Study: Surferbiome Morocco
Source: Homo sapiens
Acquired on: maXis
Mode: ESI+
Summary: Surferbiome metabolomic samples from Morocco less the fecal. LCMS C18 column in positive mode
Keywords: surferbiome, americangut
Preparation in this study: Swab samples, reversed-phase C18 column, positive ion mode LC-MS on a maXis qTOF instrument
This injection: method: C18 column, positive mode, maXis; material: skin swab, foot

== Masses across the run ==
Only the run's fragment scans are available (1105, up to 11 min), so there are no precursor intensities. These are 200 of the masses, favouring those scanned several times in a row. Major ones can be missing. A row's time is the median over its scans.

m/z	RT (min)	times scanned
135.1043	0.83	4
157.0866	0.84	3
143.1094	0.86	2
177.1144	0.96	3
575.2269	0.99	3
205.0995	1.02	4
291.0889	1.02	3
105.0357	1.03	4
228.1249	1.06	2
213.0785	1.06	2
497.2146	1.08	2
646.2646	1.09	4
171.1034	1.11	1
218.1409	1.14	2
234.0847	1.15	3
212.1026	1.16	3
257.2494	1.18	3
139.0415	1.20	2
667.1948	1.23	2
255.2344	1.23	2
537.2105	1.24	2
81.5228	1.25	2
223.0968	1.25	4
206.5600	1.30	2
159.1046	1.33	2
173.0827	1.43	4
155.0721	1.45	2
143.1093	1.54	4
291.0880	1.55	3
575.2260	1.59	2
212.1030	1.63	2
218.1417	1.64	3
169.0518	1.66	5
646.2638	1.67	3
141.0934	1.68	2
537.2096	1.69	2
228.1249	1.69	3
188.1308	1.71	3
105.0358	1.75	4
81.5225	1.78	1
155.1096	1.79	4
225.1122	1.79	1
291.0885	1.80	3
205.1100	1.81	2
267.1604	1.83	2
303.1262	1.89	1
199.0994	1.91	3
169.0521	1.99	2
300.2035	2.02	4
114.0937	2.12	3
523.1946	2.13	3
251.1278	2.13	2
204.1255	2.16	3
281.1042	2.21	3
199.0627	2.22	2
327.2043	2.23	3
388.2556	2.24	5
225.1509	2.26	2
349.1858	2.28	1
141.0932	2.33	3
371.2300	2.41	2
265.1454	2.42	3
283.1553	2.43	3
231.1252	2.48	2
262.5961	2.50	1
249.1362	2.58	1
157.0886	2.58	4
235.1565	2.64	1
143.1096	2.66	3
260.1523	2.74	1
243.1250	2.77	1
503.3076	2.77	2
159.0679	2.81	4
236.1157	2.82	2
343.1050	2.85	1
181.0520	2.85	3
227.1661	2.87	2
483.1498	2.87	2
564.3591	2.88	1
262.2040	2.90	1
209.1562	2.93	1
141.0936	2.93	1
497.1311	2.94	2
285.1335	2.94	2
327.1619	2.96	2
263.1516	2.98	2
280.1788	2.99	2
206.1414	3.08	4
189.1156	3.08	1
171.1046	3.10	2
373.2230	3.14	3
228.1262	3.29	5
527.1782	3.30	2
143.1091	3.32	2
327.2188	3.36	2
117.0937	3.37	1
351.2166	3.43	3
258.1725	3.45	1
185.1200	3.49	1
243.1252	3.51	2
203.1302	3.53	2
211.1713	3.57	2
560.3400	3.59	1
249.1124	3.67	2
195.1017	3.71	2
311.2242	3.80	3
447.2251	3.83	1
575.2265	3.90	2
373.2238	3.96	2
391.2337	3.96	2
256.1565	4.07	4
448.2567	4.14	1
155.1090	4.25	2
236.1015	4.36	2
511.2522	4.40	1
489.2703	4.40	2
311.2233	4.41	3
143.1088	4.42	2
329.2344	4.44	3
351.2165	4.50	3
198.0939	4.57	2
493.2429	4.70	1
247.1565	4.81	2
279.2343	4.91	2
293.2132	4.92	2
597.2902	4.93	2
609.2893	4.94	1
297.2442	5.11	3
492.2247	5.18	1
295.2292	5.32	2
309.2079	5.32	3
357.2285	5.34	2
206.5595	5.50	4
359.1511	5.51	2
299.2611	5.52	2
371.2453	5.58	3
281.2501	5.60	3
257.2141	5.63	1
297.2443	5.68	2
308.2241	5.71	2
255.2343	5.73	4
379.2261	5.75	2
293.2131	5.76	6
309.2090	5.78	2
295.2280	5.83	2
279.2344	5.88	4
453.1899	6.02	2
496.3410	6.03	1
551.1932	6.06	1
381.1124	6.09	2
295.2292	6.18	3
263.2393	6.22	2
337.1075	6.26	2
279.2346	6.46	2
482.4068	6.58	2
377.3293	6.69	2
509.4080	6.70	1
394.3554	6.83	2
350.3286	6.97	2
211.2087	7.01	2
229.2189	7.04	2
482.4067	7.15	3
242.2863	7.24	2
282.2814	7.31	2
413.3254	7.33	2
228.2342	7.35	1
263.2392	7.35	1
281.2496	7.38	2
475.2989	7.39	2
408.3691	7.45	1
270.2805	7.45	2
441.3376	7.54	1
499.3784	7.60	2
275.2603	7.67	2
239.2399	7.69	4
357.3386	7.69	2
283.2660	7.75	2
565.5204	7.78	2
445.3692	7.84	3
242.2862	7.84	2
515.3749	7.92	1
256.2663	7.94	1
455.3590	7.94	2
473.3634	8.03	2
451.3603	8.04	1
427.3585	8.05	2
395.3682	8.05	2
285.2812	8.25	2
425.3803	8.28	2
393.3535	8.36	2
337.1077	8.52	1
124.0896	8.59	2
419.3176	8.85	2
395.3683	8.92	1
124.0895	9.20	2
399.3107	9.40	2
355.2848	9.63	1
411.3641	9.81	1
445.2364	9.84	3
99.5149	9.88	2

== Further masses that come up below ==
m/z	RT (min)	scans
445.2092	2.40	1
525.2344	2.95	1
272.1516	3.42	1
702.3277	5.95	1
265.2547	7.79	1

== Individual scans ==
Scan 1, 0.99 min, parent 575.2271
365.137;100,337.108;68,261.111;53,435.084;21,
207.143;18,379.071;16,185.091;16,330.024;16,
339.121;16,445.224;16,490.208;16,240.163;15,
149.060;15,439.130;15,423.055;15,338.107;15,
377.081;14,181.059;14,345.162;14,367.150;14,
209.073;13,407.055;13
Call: Ion C31H36NaO9+, likely [M+Na]+ of C31H36O9; structure open. A better scan would help confirm this.
Peaks:
- m/z 261.111 C13H18NaO4+
- m/z 339.121 C18H20NaO5+
- m/z 365.137 C20H22NaO5+

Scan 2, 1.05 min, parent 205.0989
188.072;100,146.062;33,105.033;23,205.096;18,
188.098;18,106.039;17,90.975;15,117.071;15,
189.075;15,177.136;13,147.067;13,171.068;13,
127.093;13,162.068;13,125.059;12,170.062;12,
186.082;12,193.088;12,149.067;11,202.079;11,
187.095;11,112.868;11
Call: Ion C11H13N2O2+, likely [M+H]+ of C11H12N2O2; structure open.
Ranked candidates for C11H12N2O2 [M+H]+:
- Tryptophan, NC(Cc1c[nH]c2ccccc12)C(=O)O (0.12)
- 2-(1H-indol-3-ylmethylamino)acetic acid, O=C(O)CNCc1c[nH]c2ccccc12 (0.09)
- none of these (0.79)
Peaks:
- m/z 117.071 C9H9+
- m/z 125.059 C7H9O2+
- m/z 146.062 C9H8NO+
- m/z 170.062 C11H8NO+
- m/z 188.072 C11H10NO2+

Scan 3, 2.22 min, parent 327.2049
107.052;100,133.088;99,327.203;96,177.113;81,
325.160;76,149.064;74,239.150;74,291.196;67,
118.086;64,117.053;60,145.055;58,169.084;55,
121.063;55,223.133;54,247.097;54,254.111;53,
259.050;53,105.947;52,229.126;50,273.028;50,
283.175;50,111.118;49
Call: Tentatively heptaethylene glycol, OCCOCCOCCOCCOCCOCCOCCO (C14H30O8, [M+H]+). Much of the strong signal is not assigned to this ion.

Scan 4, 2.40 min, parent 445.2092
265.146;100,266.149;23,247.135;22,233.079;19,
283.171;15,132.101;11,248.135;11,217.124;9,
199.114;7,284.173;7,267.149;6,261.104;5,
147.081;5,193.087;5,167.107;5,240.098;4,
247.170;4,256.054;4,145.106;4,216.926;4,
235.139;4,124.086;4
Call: [M+H]+ of C21H32O10; probably dihydrophaseic acid 4-O-glucoside, CC(C=CC1(O)C2(C)COC1(C)CC(OC1OC(CO)C(O)C(O)C1O)C2)=CC(=O)O or a near isomer.
Peaks:
- m/z 147.081 C10H11O+
- m/z 167.107 C10H15O2+
- m/z 193.087 C11H13O3+
- m/z 199.114 C14H15O+
- m/z 217.124 C14H17O2+
- m/z 247.135 C15H19O3+
- m/z 247.170 C16H23O2+
- m/z 265.146 C15H21O4+
- m/z 283.171 C19H23O2+

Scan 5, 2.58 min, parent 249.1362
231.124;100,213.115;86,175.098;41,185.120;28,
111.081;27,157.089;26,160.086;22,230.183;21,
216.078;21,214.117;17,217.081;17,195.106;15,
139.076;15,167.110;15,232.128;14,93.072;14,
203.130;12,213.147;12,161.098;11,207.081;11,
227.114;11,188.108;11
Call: Tentatively the lipid MG 8:1;O2 (C11H20O6, [M+H]+). A better scan would help confirm this.
Peaks:
- m/z 93.072 C7H9+
- m/z 111.081 C7H11O+
- m/z 139.076 C8H11O2+
- m/z 175.098 C8H15O4+
- m/z 185.120 C10H17O3+
- m/z 203.130 C10H19O4+
- m/z 213.115 C11H17O4+
- m/z 231.124 C11H19O5+

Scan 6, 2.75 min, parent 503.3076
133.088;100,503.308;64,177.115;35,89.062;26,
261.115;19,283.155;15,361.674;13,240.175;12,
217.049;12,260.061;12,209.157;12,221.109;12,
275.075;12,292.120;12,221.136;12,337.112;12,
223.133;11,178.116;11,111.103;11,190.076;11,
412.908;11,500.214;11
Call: Likely undecaethylene glycol, OCCOCCOCCOCCOCCOCCOCCOCCOCCOCCOCCO (C22H46O12, [M+H]+).
Ranked candidates for C22H46O12 [M+H]+:
- undecaethylene glycol, OCCOCCOCCOCCOCCOCCOCCOCCOCCOCCOCCO (0.83)
- none of these (0.17)
Peaks:
- m/z 89.062 C4H9O2+ (*CCOCCO)
- m/z 133.088 C6H13O3+ (*CCOCCOCCO)
- m/z 177.115 C8H17O4+ (*CCOCCOCCOCCO)
- m/z 209.157 C13H21O2+
- m/z 217.049 C12H9O4+
- m/z 221.136 C17H17+
- m/z 223.133 C13H19O3+
- m/z 261.115 C15H17O4+
- m/z 503.308 C22H47O12+ precursor

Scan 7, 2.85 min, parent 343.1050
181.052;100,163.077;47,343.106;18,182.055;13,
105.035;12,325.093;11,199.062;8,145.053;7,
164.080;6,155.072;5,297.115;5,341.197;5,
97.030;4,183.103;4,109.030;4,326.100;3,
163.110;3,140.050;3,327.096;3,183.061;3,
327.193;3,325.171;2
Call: Tentatively COc1cc(C(=O)OCC2OC(O)C(O)C(O)C2O)cc(OC)c1O or a related isomer (C15H20O10, [M+H-H2O]+). Class: Tannins.
Peaks:
- m/z 97.030 C5H5O2+
- m/z 105.035 C7H5O+
- m/z 145.053 C6H9O4+
- m/z 155.072 C8H11O3+
- m/z 163.077 C10H11O2+
- m/z 181.052 C9H9O4+
- m/z 199.062 C9H11O5+
- m/z 325.093 C15H17O8+
- m/z 343.106 C15H19O9+ precursor

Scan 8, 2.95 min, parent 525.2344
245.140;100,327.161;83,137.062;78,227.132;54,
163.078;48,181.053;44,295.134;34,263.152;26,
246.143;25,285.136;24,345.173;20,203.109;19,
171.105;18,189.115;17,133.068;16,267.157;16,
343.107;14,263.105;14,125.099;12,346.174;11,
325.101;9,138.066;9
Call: Tentatively Secoisolariciresinol monoglucoside, COc1cc(CC(CO)C(COC2OC(CO)C(O)C(O)C2O)Cc2ccc(O)c(OC)c2)ccc1O or a related isomer (C26H36O11, [M+H]+).
Ranked candidates for C26H36O11 [M+H]+:
- Secoisolariciresinol monoglucoside, COc1cc(CC(CO)C(COC2OC(CO)C(O)C(O)C2O)Cc2ccc(O)c(OC)c2)ccc1O (0.27)
- none of these (0.73)
Peaks:
- m/z 125.099 C8H13O+
- m/z 137.062 C8H9O2+
- m/z 163.078 C10H11O2+
- m/z 171.105 C9H15O3+
- m/z 189.115 C9H17O4+
- m/z 203.109 C13H15O2+
- m/z 227.132 C12H19O4+
- m/z 245.140 C12H21O5+
- m/z 263.152 C12H23O6+
- m/z 285.136 C14H21O6+
- m/z 327.161 C20H23O4+
- m/z 343.107 C15H19O9+
- m/z 345.173 C20H25O5+

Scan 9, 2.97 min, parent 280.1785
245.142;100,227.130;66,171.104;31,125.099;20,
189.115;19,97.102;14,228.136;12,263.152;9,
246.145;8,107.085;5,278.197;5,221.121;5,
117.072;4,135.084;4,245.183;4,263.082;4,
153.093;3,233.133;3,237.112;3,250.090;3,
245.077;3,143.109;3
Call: Ion C12H26NO6+, likely [M+NH4]+ of C12H22O6; structure open.
Peaks:
- m/z 97.102 C7H13+
- m/z 107.085 C8H11+
- m/z 117.072 C9H9+
- m/z 125.099 C8H13O+
- m/z 171.104 C9H15O3+
- m/z 189.115 C9H17O4+
- m/z 227.130 C12H19O4+
- m/z 245.142 C12H21O5+
- m/z 263.152 C12H23O6+

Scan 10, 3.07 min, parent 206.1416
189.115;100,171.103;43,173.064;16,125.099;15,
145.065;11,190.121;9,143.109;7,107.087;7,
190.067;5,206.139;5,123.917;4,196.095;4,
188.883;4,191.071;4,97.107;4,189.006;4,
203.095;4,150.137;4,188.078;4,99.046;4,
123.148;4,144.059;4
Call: Likely Azelaic acid, O=C(O)CCCCCCCC(=O)O (C9H16O4, [M+NH4]+). Class: Fatty Acyls.
Ranked candidates for C9H16O4 [M+NH4]+:
- Azelaic acid, O=C(O)CCCCCCCC(=O)O (0.82)
- none of these (0.18)
Peaks:
- m/z 107.087 C8H11+
- m/z 125.099 C8H13O+
- m/z 143.109 C8H15O2+ (*CCCCCCCC(=O)O)
- m/z 171.103 C9H15O3+
- m/z 189.115 C9H17O4+
- m/z 206.139 C9H20NO4+ precursor

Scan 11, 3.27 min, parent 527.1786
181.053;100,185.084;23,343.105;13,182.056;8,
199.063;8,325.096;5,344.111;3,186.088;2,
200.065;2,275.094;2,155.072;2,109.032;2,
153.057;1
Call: Tentatively COc1cc(C(=O)OCC2OC(Oc3cc(OC)c(OC)c(OC)c3)C(O)C(O)C2O)cc(OC)c1O or a related isomer (C24H30O13, [M+H]+). Class: Tannins.
Ranked candidates for C24H30O13 [M+H]+:
- COc1cc(C(=O)OCC2OC(Oc3cc(OC)c(OC)c(OC)c3)C(O)C(O)C2O)cc(OC)c1O (0.12)
- COc1cc(OC)c(OC2OC(COC(=O)c3cc(OC)c(O)c(OC)c3)C(O)C(O)C2O)c(OC)c1 (in silico) (0.04)
- none of these (0.84)
Peaks:
- m/z 181.053 C9H9O4+
- m/z 185.084 C9H13O4+
- m/z 199.063 C9H11O5+
- m/z 325.096 C15H17O8+
- m/z 343.105 C15H19O9+

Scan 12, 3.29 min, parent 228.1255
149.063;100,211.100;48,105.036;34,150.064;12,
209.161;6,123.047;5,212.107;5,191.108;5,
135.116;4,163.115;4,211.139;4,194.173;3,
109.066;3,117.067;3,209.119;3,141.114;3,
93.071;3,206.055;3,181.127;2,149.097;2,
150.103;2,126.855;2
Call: Likely 2-(2-Hydroxyethoxy)ethyl benzoate, O=C(OCCOCCO)c1ccccc1 (C11H14O4, [M+NH4]+). Class: Benzene and substituted derivatives.
Ranked candidates for C11H14O4 [M+NH4]+:
- 2-(2-Hydroxyethoxy)ethyl benzoate, O=C(OCCOCCO)c1ccccc1 (0.78)
- none of these (0.22)
Peaks:
- m/z 105.036 C7H5O+ benzoyl
- m/z 149.063 C9H9O2+ (*CCOC(=O)c1ccccc1)
- m/z 211.100 C11H15O4+

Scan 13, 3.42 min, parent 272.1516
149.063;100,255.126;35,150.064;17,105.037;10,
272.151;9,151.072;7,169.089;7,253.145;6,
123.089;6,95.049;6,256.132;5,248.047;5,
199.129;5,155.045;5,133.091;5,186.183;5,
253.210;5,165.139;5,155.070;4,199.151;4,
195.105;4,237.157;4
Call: Tentatively 2-[2-(2-hydroxyethoxy)ethoxy]ethyl benzoate, O=C(OCCOCCOCCO)c1ccccc1 (C13H18O5, [M+NH4]+). Class: Benzene and substituted derivatives. A better scan would help confirm this.
Ranked candidates for C13H18O5 [M+NH4]+:
- 2-[2-(2-hydroxyethoxy)ethoxy]ethyl benzoate, O=C(OCCOCCOCCO)c1ccccc1 (0.70)
- none of these (0.30)
Peaks:
- m/z 95.049 C6H7O+
- m/z 149.063 C9H9O2+
- m/z 169.089 C9H13O3+
- m/z 195.105 C11H15O3+
- m/z 255.126 C13H19O5+
- m/z 272.151 C13H22NO5+ precursor

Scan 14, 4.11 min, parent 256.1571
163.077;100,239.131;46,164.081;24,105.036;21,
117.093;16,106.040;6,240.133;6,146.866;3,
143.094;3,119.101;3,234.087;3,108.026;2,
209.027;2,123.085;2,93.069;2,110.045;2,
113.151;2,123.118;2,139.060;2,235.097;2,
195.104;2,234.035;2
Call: Ion C13H22NO4+, likely [M+NH4]+ of C13H18O4; structure open. Class: Benzene and substituted derivatives.
Peaks:
- m/z 105.036 C7H5O+
- m/z 117.093 C6H13O2+
- m/z 163.077 C10H11O2+
- m/z 239.131 C13H19O4+

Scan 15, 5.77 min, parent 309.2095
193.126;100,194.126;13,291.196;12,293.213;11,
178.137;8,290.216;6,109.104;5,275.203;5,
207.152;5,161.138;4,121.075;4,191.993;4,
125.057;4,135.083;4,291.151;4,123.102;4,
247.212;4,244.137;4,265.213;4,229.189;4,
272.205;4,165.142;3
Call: Likely the lipid FA 18:4;O2 (C18H28O4, [M+H]+).
Peaks:
- m/z 109.104 C8H13+
- m/z 193.126 C12H17O2+
- m/z 291.196 C18H27O3+

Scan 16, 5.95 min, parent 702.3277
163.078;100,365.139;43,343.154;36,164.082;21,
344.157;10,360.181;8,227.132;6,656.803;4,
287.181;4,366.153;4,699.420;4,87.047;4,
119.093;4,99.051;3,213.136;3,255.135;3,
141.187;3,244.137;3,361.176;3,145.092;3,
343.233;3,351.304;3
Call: Tentatively Di(propylene glycol) dibenzoate, CC(COCC(C)OC(=O)c1ccccc1)OC(=O)c1ccccc1 (C20H22O5, [2M+NH4]+). Class: Benzene and substituted derivatives. This ion alone may not settle the call.
Peaks:
- m/z 163.078 C10H11O2+
- m/z 287.181 C22H23+
- m/z 366.153 C25H20NO2+

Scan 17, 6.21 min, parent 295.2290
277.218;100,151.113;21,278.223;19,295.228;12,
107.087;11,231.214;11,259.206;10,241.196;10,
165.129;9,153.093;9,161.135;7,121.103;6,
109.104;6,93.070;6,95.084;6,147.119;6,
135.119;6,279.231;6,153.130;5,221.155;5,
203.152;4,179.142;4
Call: Ion C18H31O3+, likely [M+H]+ of C18H30O3; structure open.
Peaks:
- m/z 93.070 C7H9+
- m/z 107.087 C8H11+
- m/z 109.104 C8H13+
- m/z 121.103 C9H13+
- m/z 135.119 C10H15+
- m/z 147.119 C11H15+
- m/z 151.113 C10H15O+
- m/z 153.093 C9H13O2+
- m/z 153.130 C10H17O+
- m/z 161.135 C12H17+
- m/z 165.129 C11H17O+
- m/z 221.155 C14H21O2+
- m/z 231.214 C17H27+
- m/z 241.196 C18H25+
- m/z 259.206 C18H27O+
- m/z 277.218 C18H29O2+
- m/z 295.228 C18H31O3+ precursor

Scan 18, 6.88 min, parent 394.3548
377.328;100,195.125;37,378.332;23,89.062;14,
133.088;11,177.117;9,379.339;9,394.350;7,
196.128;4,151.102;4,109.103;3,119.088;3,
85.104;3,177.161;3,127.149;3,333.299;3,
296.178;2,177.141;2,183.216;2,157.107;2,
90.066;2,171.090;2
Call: Ion C21H48NO5+, likely [M+NH4]+ of C21H44O5; structure open. Class: Organooxygen compounds.
Ranked candidates for C21H44O5 [M+NH4]+:
- 2-[2-[2-(2-tridecoxyethoxy)ethoxy]ethoxy]ethanol, CCCCCCCCCCCCCOCCOCCOCCOCCO (0.25)
- 2-[2-[2-[2-(11-methyldodecoxy)ethoxy]ethoxy]ethoxy]ethanol, CC(C)CCCCCCCCCCOCCOCCOCCOCCO (0.03)
- none of these (0.72)
Peaks:
- m/z 195.125 C8H19O5+
- m/z 377.328 C21H45O5+

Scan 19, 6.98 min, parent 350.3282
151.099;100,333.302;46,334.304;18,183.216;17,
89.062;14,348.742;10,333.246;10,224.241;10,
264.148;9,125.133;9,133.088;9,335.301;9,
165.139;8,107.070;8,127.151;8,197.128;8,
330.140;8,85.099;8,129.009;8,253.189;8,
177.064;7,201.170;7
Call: Tentatively 2-[2-(2-tridecoxyethoxy)ethoxy]ethanol, CCCCCCCCCCCCCOCCOCCOCCO or a related isomer (C19H40O4, [M+NH4]+).
Peaks:
- m/z 107.070 C4H11O3+
- m/z 125.133 C9H17+
- m/z 151.099 C6H15O4+
- m/z 333.302 C19H41O4+

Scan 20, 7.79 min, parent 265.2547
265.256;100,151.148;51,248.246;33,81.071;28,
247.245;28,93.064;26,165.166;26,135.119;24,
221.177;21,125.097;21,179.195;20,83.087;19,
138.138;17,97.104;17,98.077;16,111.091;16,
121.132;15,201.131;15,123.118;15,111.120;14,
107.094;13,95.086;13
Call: Tentatively the lipid FA 18:1 (C18H34O2, [M+H-H2O]+).
Peaks:
- m/z 81.071 C6H9+
- m/z 83.087 C6H11+
- m/z 95.086 C7H11+
- m/z 97.104 C7H13+
- m/z 123.118 C9H15+
- m/z 125.097 C8H13O+
- m/z 135.119 C10H15+
- m/z 151.148 C11H19+
- m/z 165.166 C12H21+
- m/z 247.245 C18H31+
- m/z 265.256 C18H33O+ precursor

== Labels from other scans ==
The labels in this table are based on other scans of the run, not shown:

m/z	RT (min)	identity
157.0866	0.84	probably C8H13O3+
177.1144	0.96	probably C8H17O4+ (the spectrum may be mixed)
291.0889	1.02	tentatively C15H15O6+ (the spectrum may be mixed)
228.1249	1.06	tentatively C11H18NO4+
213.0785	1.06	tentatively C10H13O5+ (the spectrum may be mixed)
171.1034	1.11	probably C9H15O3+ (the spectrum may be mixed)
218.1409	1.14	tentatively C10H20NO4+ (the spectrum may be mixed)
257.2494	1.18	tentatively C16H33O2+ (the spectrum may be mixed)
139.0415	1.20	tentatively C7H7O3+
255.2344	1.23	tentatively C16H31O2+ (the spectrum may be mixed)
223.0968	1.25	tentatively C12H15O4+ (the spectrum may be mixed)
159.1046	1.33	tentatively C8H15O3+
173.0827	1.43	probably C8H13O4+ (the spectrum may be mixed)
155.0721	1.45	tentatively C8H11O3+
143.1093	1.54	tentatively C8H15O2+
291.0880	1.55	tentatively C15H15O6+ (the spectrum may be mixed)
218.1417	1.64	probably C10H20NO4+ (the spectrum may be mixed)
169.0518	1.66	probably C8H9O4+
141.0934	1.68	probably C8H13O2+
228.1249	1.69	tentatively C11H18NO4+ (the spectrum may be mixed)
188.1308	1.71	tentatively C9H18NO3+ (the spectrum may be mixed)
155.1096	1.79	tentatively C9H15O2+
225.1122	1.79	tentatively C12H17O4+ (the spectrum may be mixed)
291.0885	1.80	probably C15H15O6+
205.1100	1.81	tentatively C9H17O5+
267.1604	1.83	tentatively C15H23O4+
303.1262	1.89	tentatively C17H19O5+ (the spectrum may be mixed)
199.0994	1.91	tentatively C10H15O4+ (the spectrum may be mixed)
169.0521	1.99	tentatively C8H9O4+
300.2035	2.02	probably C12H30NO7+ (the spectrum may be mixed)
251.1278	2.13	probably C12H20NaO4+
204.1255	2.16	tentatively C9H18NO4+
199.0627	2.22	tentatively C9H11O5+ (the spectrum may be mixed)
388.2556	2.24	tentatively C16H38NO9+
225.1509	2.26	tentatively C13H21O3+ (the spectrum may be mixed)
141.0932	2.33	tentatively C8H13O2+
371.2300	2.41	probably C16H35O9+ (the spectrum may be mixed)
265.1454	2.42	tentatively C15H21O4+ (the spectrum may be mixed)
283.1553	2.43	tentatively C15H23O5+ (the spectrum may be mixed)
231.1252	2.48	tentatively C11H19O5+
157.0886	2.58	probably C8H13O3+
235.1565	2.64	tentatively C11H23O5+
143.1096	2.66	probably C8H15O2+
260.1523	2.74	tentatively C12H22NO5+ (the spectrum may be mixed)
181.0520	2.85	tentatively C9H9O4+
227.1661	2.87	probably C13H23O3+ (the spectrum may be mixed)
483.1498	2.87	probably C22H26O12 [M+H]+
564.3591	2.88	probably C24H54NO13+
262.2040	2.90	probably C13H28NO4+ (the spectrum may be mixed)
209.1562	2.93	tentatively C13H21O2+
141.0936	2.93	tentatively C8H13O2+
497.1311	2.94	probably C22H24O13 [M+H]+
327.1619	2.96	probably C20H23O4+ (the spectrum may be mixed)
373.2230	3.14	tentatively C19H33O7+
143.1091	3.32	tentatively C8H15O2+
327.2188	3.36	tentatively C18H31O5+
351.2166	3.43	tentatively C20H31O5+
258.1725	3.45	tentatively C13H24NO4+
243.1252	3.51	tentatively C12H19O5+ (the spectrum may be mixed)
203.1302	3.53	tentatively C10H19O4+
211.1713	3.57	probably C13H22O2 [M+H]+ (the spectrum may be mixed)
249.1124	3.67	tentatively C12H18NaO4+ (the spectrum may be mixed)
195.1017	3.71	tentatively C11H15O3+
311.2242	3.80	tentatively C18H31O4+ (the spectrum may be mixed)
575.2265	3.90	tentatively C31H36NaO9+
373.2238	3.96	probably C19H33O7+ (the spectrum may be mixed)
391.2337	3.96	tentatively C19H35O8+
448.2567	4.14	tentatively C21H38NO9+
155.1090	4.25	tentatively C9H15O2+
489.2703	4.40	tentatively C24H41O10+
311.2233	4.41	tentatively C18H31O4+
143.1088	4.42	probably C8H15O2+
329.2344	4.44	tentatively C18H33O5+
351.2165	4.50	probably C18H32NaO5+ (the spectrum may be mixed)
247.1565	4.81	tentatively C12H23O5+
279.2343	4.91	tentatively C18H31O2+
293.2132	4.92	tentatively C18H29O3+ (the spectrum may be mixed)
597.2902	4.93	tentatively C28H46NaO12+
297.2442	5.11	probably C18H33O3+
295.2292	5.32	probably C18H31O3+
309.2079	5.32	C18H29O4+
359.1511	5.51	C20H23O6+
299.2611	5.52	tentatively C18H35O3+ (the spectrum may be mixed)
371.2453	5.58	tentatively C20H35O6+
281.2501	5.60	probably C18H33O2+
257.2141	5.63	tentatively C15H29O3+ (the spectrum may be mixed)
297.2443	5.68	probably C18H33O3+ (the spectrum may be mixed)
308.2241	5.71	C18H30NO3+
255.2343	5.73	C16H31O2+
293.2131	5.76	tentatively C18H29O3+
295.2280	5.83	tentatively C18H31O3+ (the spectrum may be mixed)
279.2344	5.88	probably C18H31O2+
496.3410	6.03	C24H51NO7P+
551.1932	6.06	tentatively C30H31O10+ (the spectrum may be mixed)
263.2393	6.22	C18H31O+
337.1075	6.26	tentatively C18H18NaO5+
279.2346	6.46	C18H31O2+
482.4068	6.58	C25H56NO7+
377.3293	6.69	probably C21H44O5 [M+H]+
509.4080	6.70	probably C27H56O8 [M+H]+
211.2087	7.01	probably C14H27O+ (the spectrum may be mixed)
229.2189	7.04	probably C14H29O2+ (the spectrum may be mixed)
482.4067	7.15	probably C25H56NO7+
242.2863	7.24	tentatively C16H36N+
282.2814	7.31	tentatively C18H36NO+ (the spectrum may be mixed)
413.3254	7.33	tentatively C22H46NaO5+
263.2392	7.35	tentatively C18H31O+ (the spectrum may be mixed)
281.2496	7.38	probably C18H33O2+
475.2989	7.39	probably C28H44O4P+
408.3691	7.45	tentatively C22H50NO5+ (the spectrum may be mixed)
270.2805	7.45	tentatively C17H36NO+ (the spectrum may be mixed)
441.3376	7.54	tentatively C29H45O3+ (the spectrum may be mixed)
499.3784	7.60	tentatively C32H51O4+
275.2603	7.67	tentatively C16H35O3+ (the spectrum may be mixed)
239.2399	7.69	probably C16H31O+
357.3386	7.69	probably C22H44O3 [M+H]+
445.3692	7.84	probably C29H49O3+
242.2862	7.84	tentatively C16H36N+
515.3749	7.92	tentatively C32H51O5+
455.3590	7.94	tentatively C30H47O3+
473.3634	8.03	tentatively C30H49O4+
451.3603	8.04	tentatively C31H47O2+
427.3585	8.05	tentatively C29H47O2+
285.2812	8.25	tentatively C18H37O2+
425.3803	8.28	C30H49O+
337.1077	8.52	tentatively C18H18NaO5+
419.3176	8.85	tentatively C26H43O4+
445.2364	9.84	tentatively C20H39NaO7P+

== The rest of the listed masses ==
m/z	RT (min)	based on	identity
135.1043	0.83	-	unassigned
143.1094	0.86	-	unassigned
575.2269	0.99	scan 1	probably C31H36O9 [M+Na]+
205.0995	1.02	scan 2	probably C11H12N2O2 [M+H]+
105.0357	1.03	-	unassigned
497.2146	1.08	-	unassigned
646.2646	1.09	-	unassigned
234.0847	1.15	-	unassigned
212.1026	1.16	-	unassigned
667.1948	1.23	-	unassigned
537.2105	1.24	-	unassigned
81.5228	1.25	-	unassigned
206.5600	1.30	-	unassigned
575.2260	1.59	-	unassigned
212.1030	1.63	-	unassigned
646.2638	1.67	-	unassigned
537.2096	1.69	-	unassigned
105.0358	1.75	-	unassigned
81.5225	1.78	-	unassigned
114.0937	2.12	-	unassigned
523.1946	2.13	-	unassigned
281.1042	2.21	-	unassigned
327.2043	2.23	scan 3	tentatively heptaethylene glycol, C14H30O8 [M+H]+ (the spectrum may be mixed), usually a lab contaminant
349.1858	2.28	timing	probably [M+Na]+ of the molecule that gives 327.2043 (tentatively heptaethylene glycol), usually a lab contaminant
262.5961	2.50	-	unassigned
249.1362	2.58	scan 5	tentatively MG 8:1;O2, C11H20O6 [M+H]+
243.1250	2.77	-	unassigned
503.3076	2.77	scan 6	likely undecaethylene glycol, C22H46O12 [M+H]+, usually a lab contaminant
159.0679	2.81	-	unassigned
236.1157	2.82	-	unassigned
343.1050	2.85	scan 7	tentatively COc1cc(C(=O)OCC2OC(O)C(O)C(O)C2O)cc(OC)c1O or an isomer, C15H20O10 [M+H-H2O]+
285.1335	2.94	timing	probably [M+Na]+ of the molecule that gives 280.1788 (C12H22O6)
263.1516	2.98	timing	probably [M+H]+ of the molecule that gives 280.1788 (C12H22O6)
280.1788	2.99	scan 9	probably C12H22O6 [M+NH4]+
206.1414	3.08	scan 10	likely Azelaic acid, C9H16O4 [M+NH4]+
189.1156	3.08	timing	probably [M+H]+ of the molecule that gives 206.1414 (likely Azelaic acid)
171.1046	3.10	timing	probably [M+H-H2O]+ of the molecule that gives 206.1414 (likely Azelaic acid)
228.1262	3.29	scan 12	likely 2-(2-Hydroxyethoxy)ethyl benzoate, C11H14O4 [M+NH4]+, usually a lab contaminant
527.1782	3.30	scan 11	tentatively COc1cc(C(=O)OCC2OC(Oc3cc(OC)c(OC)c(OC)c3)C(O)C(O)C2O)cc(OC)c1O or an isomer, C24H30O13 [M+H]+
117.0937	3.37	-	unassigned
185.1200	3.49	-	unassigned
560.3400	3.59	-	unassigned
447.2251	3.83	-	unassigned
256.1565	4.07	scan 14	probably C13H18O4 [M+NH4]+
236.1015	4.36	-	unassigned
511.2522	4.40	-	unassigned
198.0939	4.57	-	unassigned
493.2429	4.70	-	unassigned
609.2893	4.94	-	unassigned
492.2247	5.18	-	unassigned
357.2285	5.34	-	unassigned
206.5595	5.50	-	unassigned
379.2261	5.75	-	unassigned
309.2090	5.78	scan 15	likely FA 18:4;O2, C18H28O4 [M+H]+
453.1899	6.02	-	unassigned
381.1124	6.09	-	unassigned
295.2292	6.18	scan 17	probably C18H30O3 [M+H]+
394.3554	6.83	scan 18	probably C21H44O5 [M+NH4]+
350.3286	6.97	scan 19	tentatively 2-[2-(2-tridecoxyethoxy)ethoxy]ethanol or an isomer, C19H40O4 [M+NH4]+, usually a lab contaminant
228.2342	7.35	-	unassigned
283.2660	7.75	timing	probably [M+H]+ of the molecule that gives 265.2547 (tentatively FA 18:1)
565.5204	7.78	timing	probably [2M+H]+ of the molecule that gives 265.2547 (tentatively FA 18:1)
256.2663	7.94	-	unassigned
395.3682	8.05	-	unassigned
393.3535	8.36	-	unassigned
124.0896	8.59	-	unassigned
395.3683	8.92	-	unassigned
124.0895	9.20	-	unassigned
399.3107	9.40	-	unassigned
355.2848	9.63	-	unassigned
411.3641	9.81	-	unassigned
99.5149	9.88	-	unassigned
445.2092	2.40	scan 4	likely dihydrophaseic acid 4-O-glucoside or an isomer, C21H32O10 [M+H]+
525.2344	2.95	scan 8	tentatively Secoisolariciresinol monoglucoside or an isomer, C26H36O11 [M+H]+
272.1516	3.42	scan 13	tentatively 2-[2-(2-hydroxyethoxy)ethoxy]ethyl benzoate, C13H18O5 [M+NH4]+, usually a lab contaminant
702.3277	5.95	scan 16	tentatively Di(propylene glycol) dibenzoate, C20H22O5 [2M+NH4]+, usually a lab contaminant
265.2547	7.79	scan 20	tentatively FA 18:1, C18H34O2 [M+H-H2O]+

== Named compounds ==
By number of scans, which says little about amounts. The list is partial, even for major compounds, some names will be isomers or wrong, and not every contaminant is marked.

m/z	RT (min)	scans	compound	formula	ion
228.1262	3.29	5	likely 2-(2-Hydroxyethoxy)ethyl benzoate, usually a lab contaminant	C11H14O4	[M+NH4]+
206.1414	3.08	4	likely Azelaic acid	C9H16O4	[M+NH4]+
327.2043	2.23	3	tentatively heptaethylene glycol (the spectrum may be mixed), usually a lab contaminant	C14H30O8	[M+H]+
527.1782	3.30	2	tentatively COc1cc(C(=O)OCC2OC(Oc3cc(OC)c(OC)c(OC)c3)C(O)C(O)C2O)cc(OC)c1O or an isomer	C24H30O13	[M+H]+
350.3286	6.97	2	tentatively 2-[2-(2-tridecoxyethoxy)ethoxy]ethanol or an isomer, usually a lab contaminant	C19H40O4	[M+NH4]+
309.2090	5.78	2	likely FA 18:4;O2	C18H28O4	[M+H]+
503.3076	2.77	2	likely undecaethylene glycol, usually a lab contaminant	C22H46O12	[M+H]+
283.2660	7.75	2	tentatively FA 18:1	C18H34O2	probably [M+H]+
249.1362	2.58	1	tentatively MG 8:1;O2	C11H20O6	[M+H]+
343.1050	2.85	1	tentatively COc1cc(C(=O)OCC2OC(O)C(O)C(O)C2O)cc(OC)c1O or an isomer	C15H20O10	[M+H-H2O]+
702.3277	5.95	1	tentatively Di(propylene glycol) dibenzoate, usually a lab contaminant	C20H22O5	[2M+NH4]+
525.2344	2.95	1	tentatively Secoisolariciresinol monoglucoside or an isomer	C26H36O11	[M+H]+
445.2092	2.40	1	likely dihydrophaseic acid 4-O-glucoside or an isomer	C21H32O10	[M+H]+
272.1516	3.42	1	tentatively 2-[2-(2-hydroxyethoxy)ethoxy]ethyl benzoate, usually a lab contaminant	C13H18O5	[M+NH4]+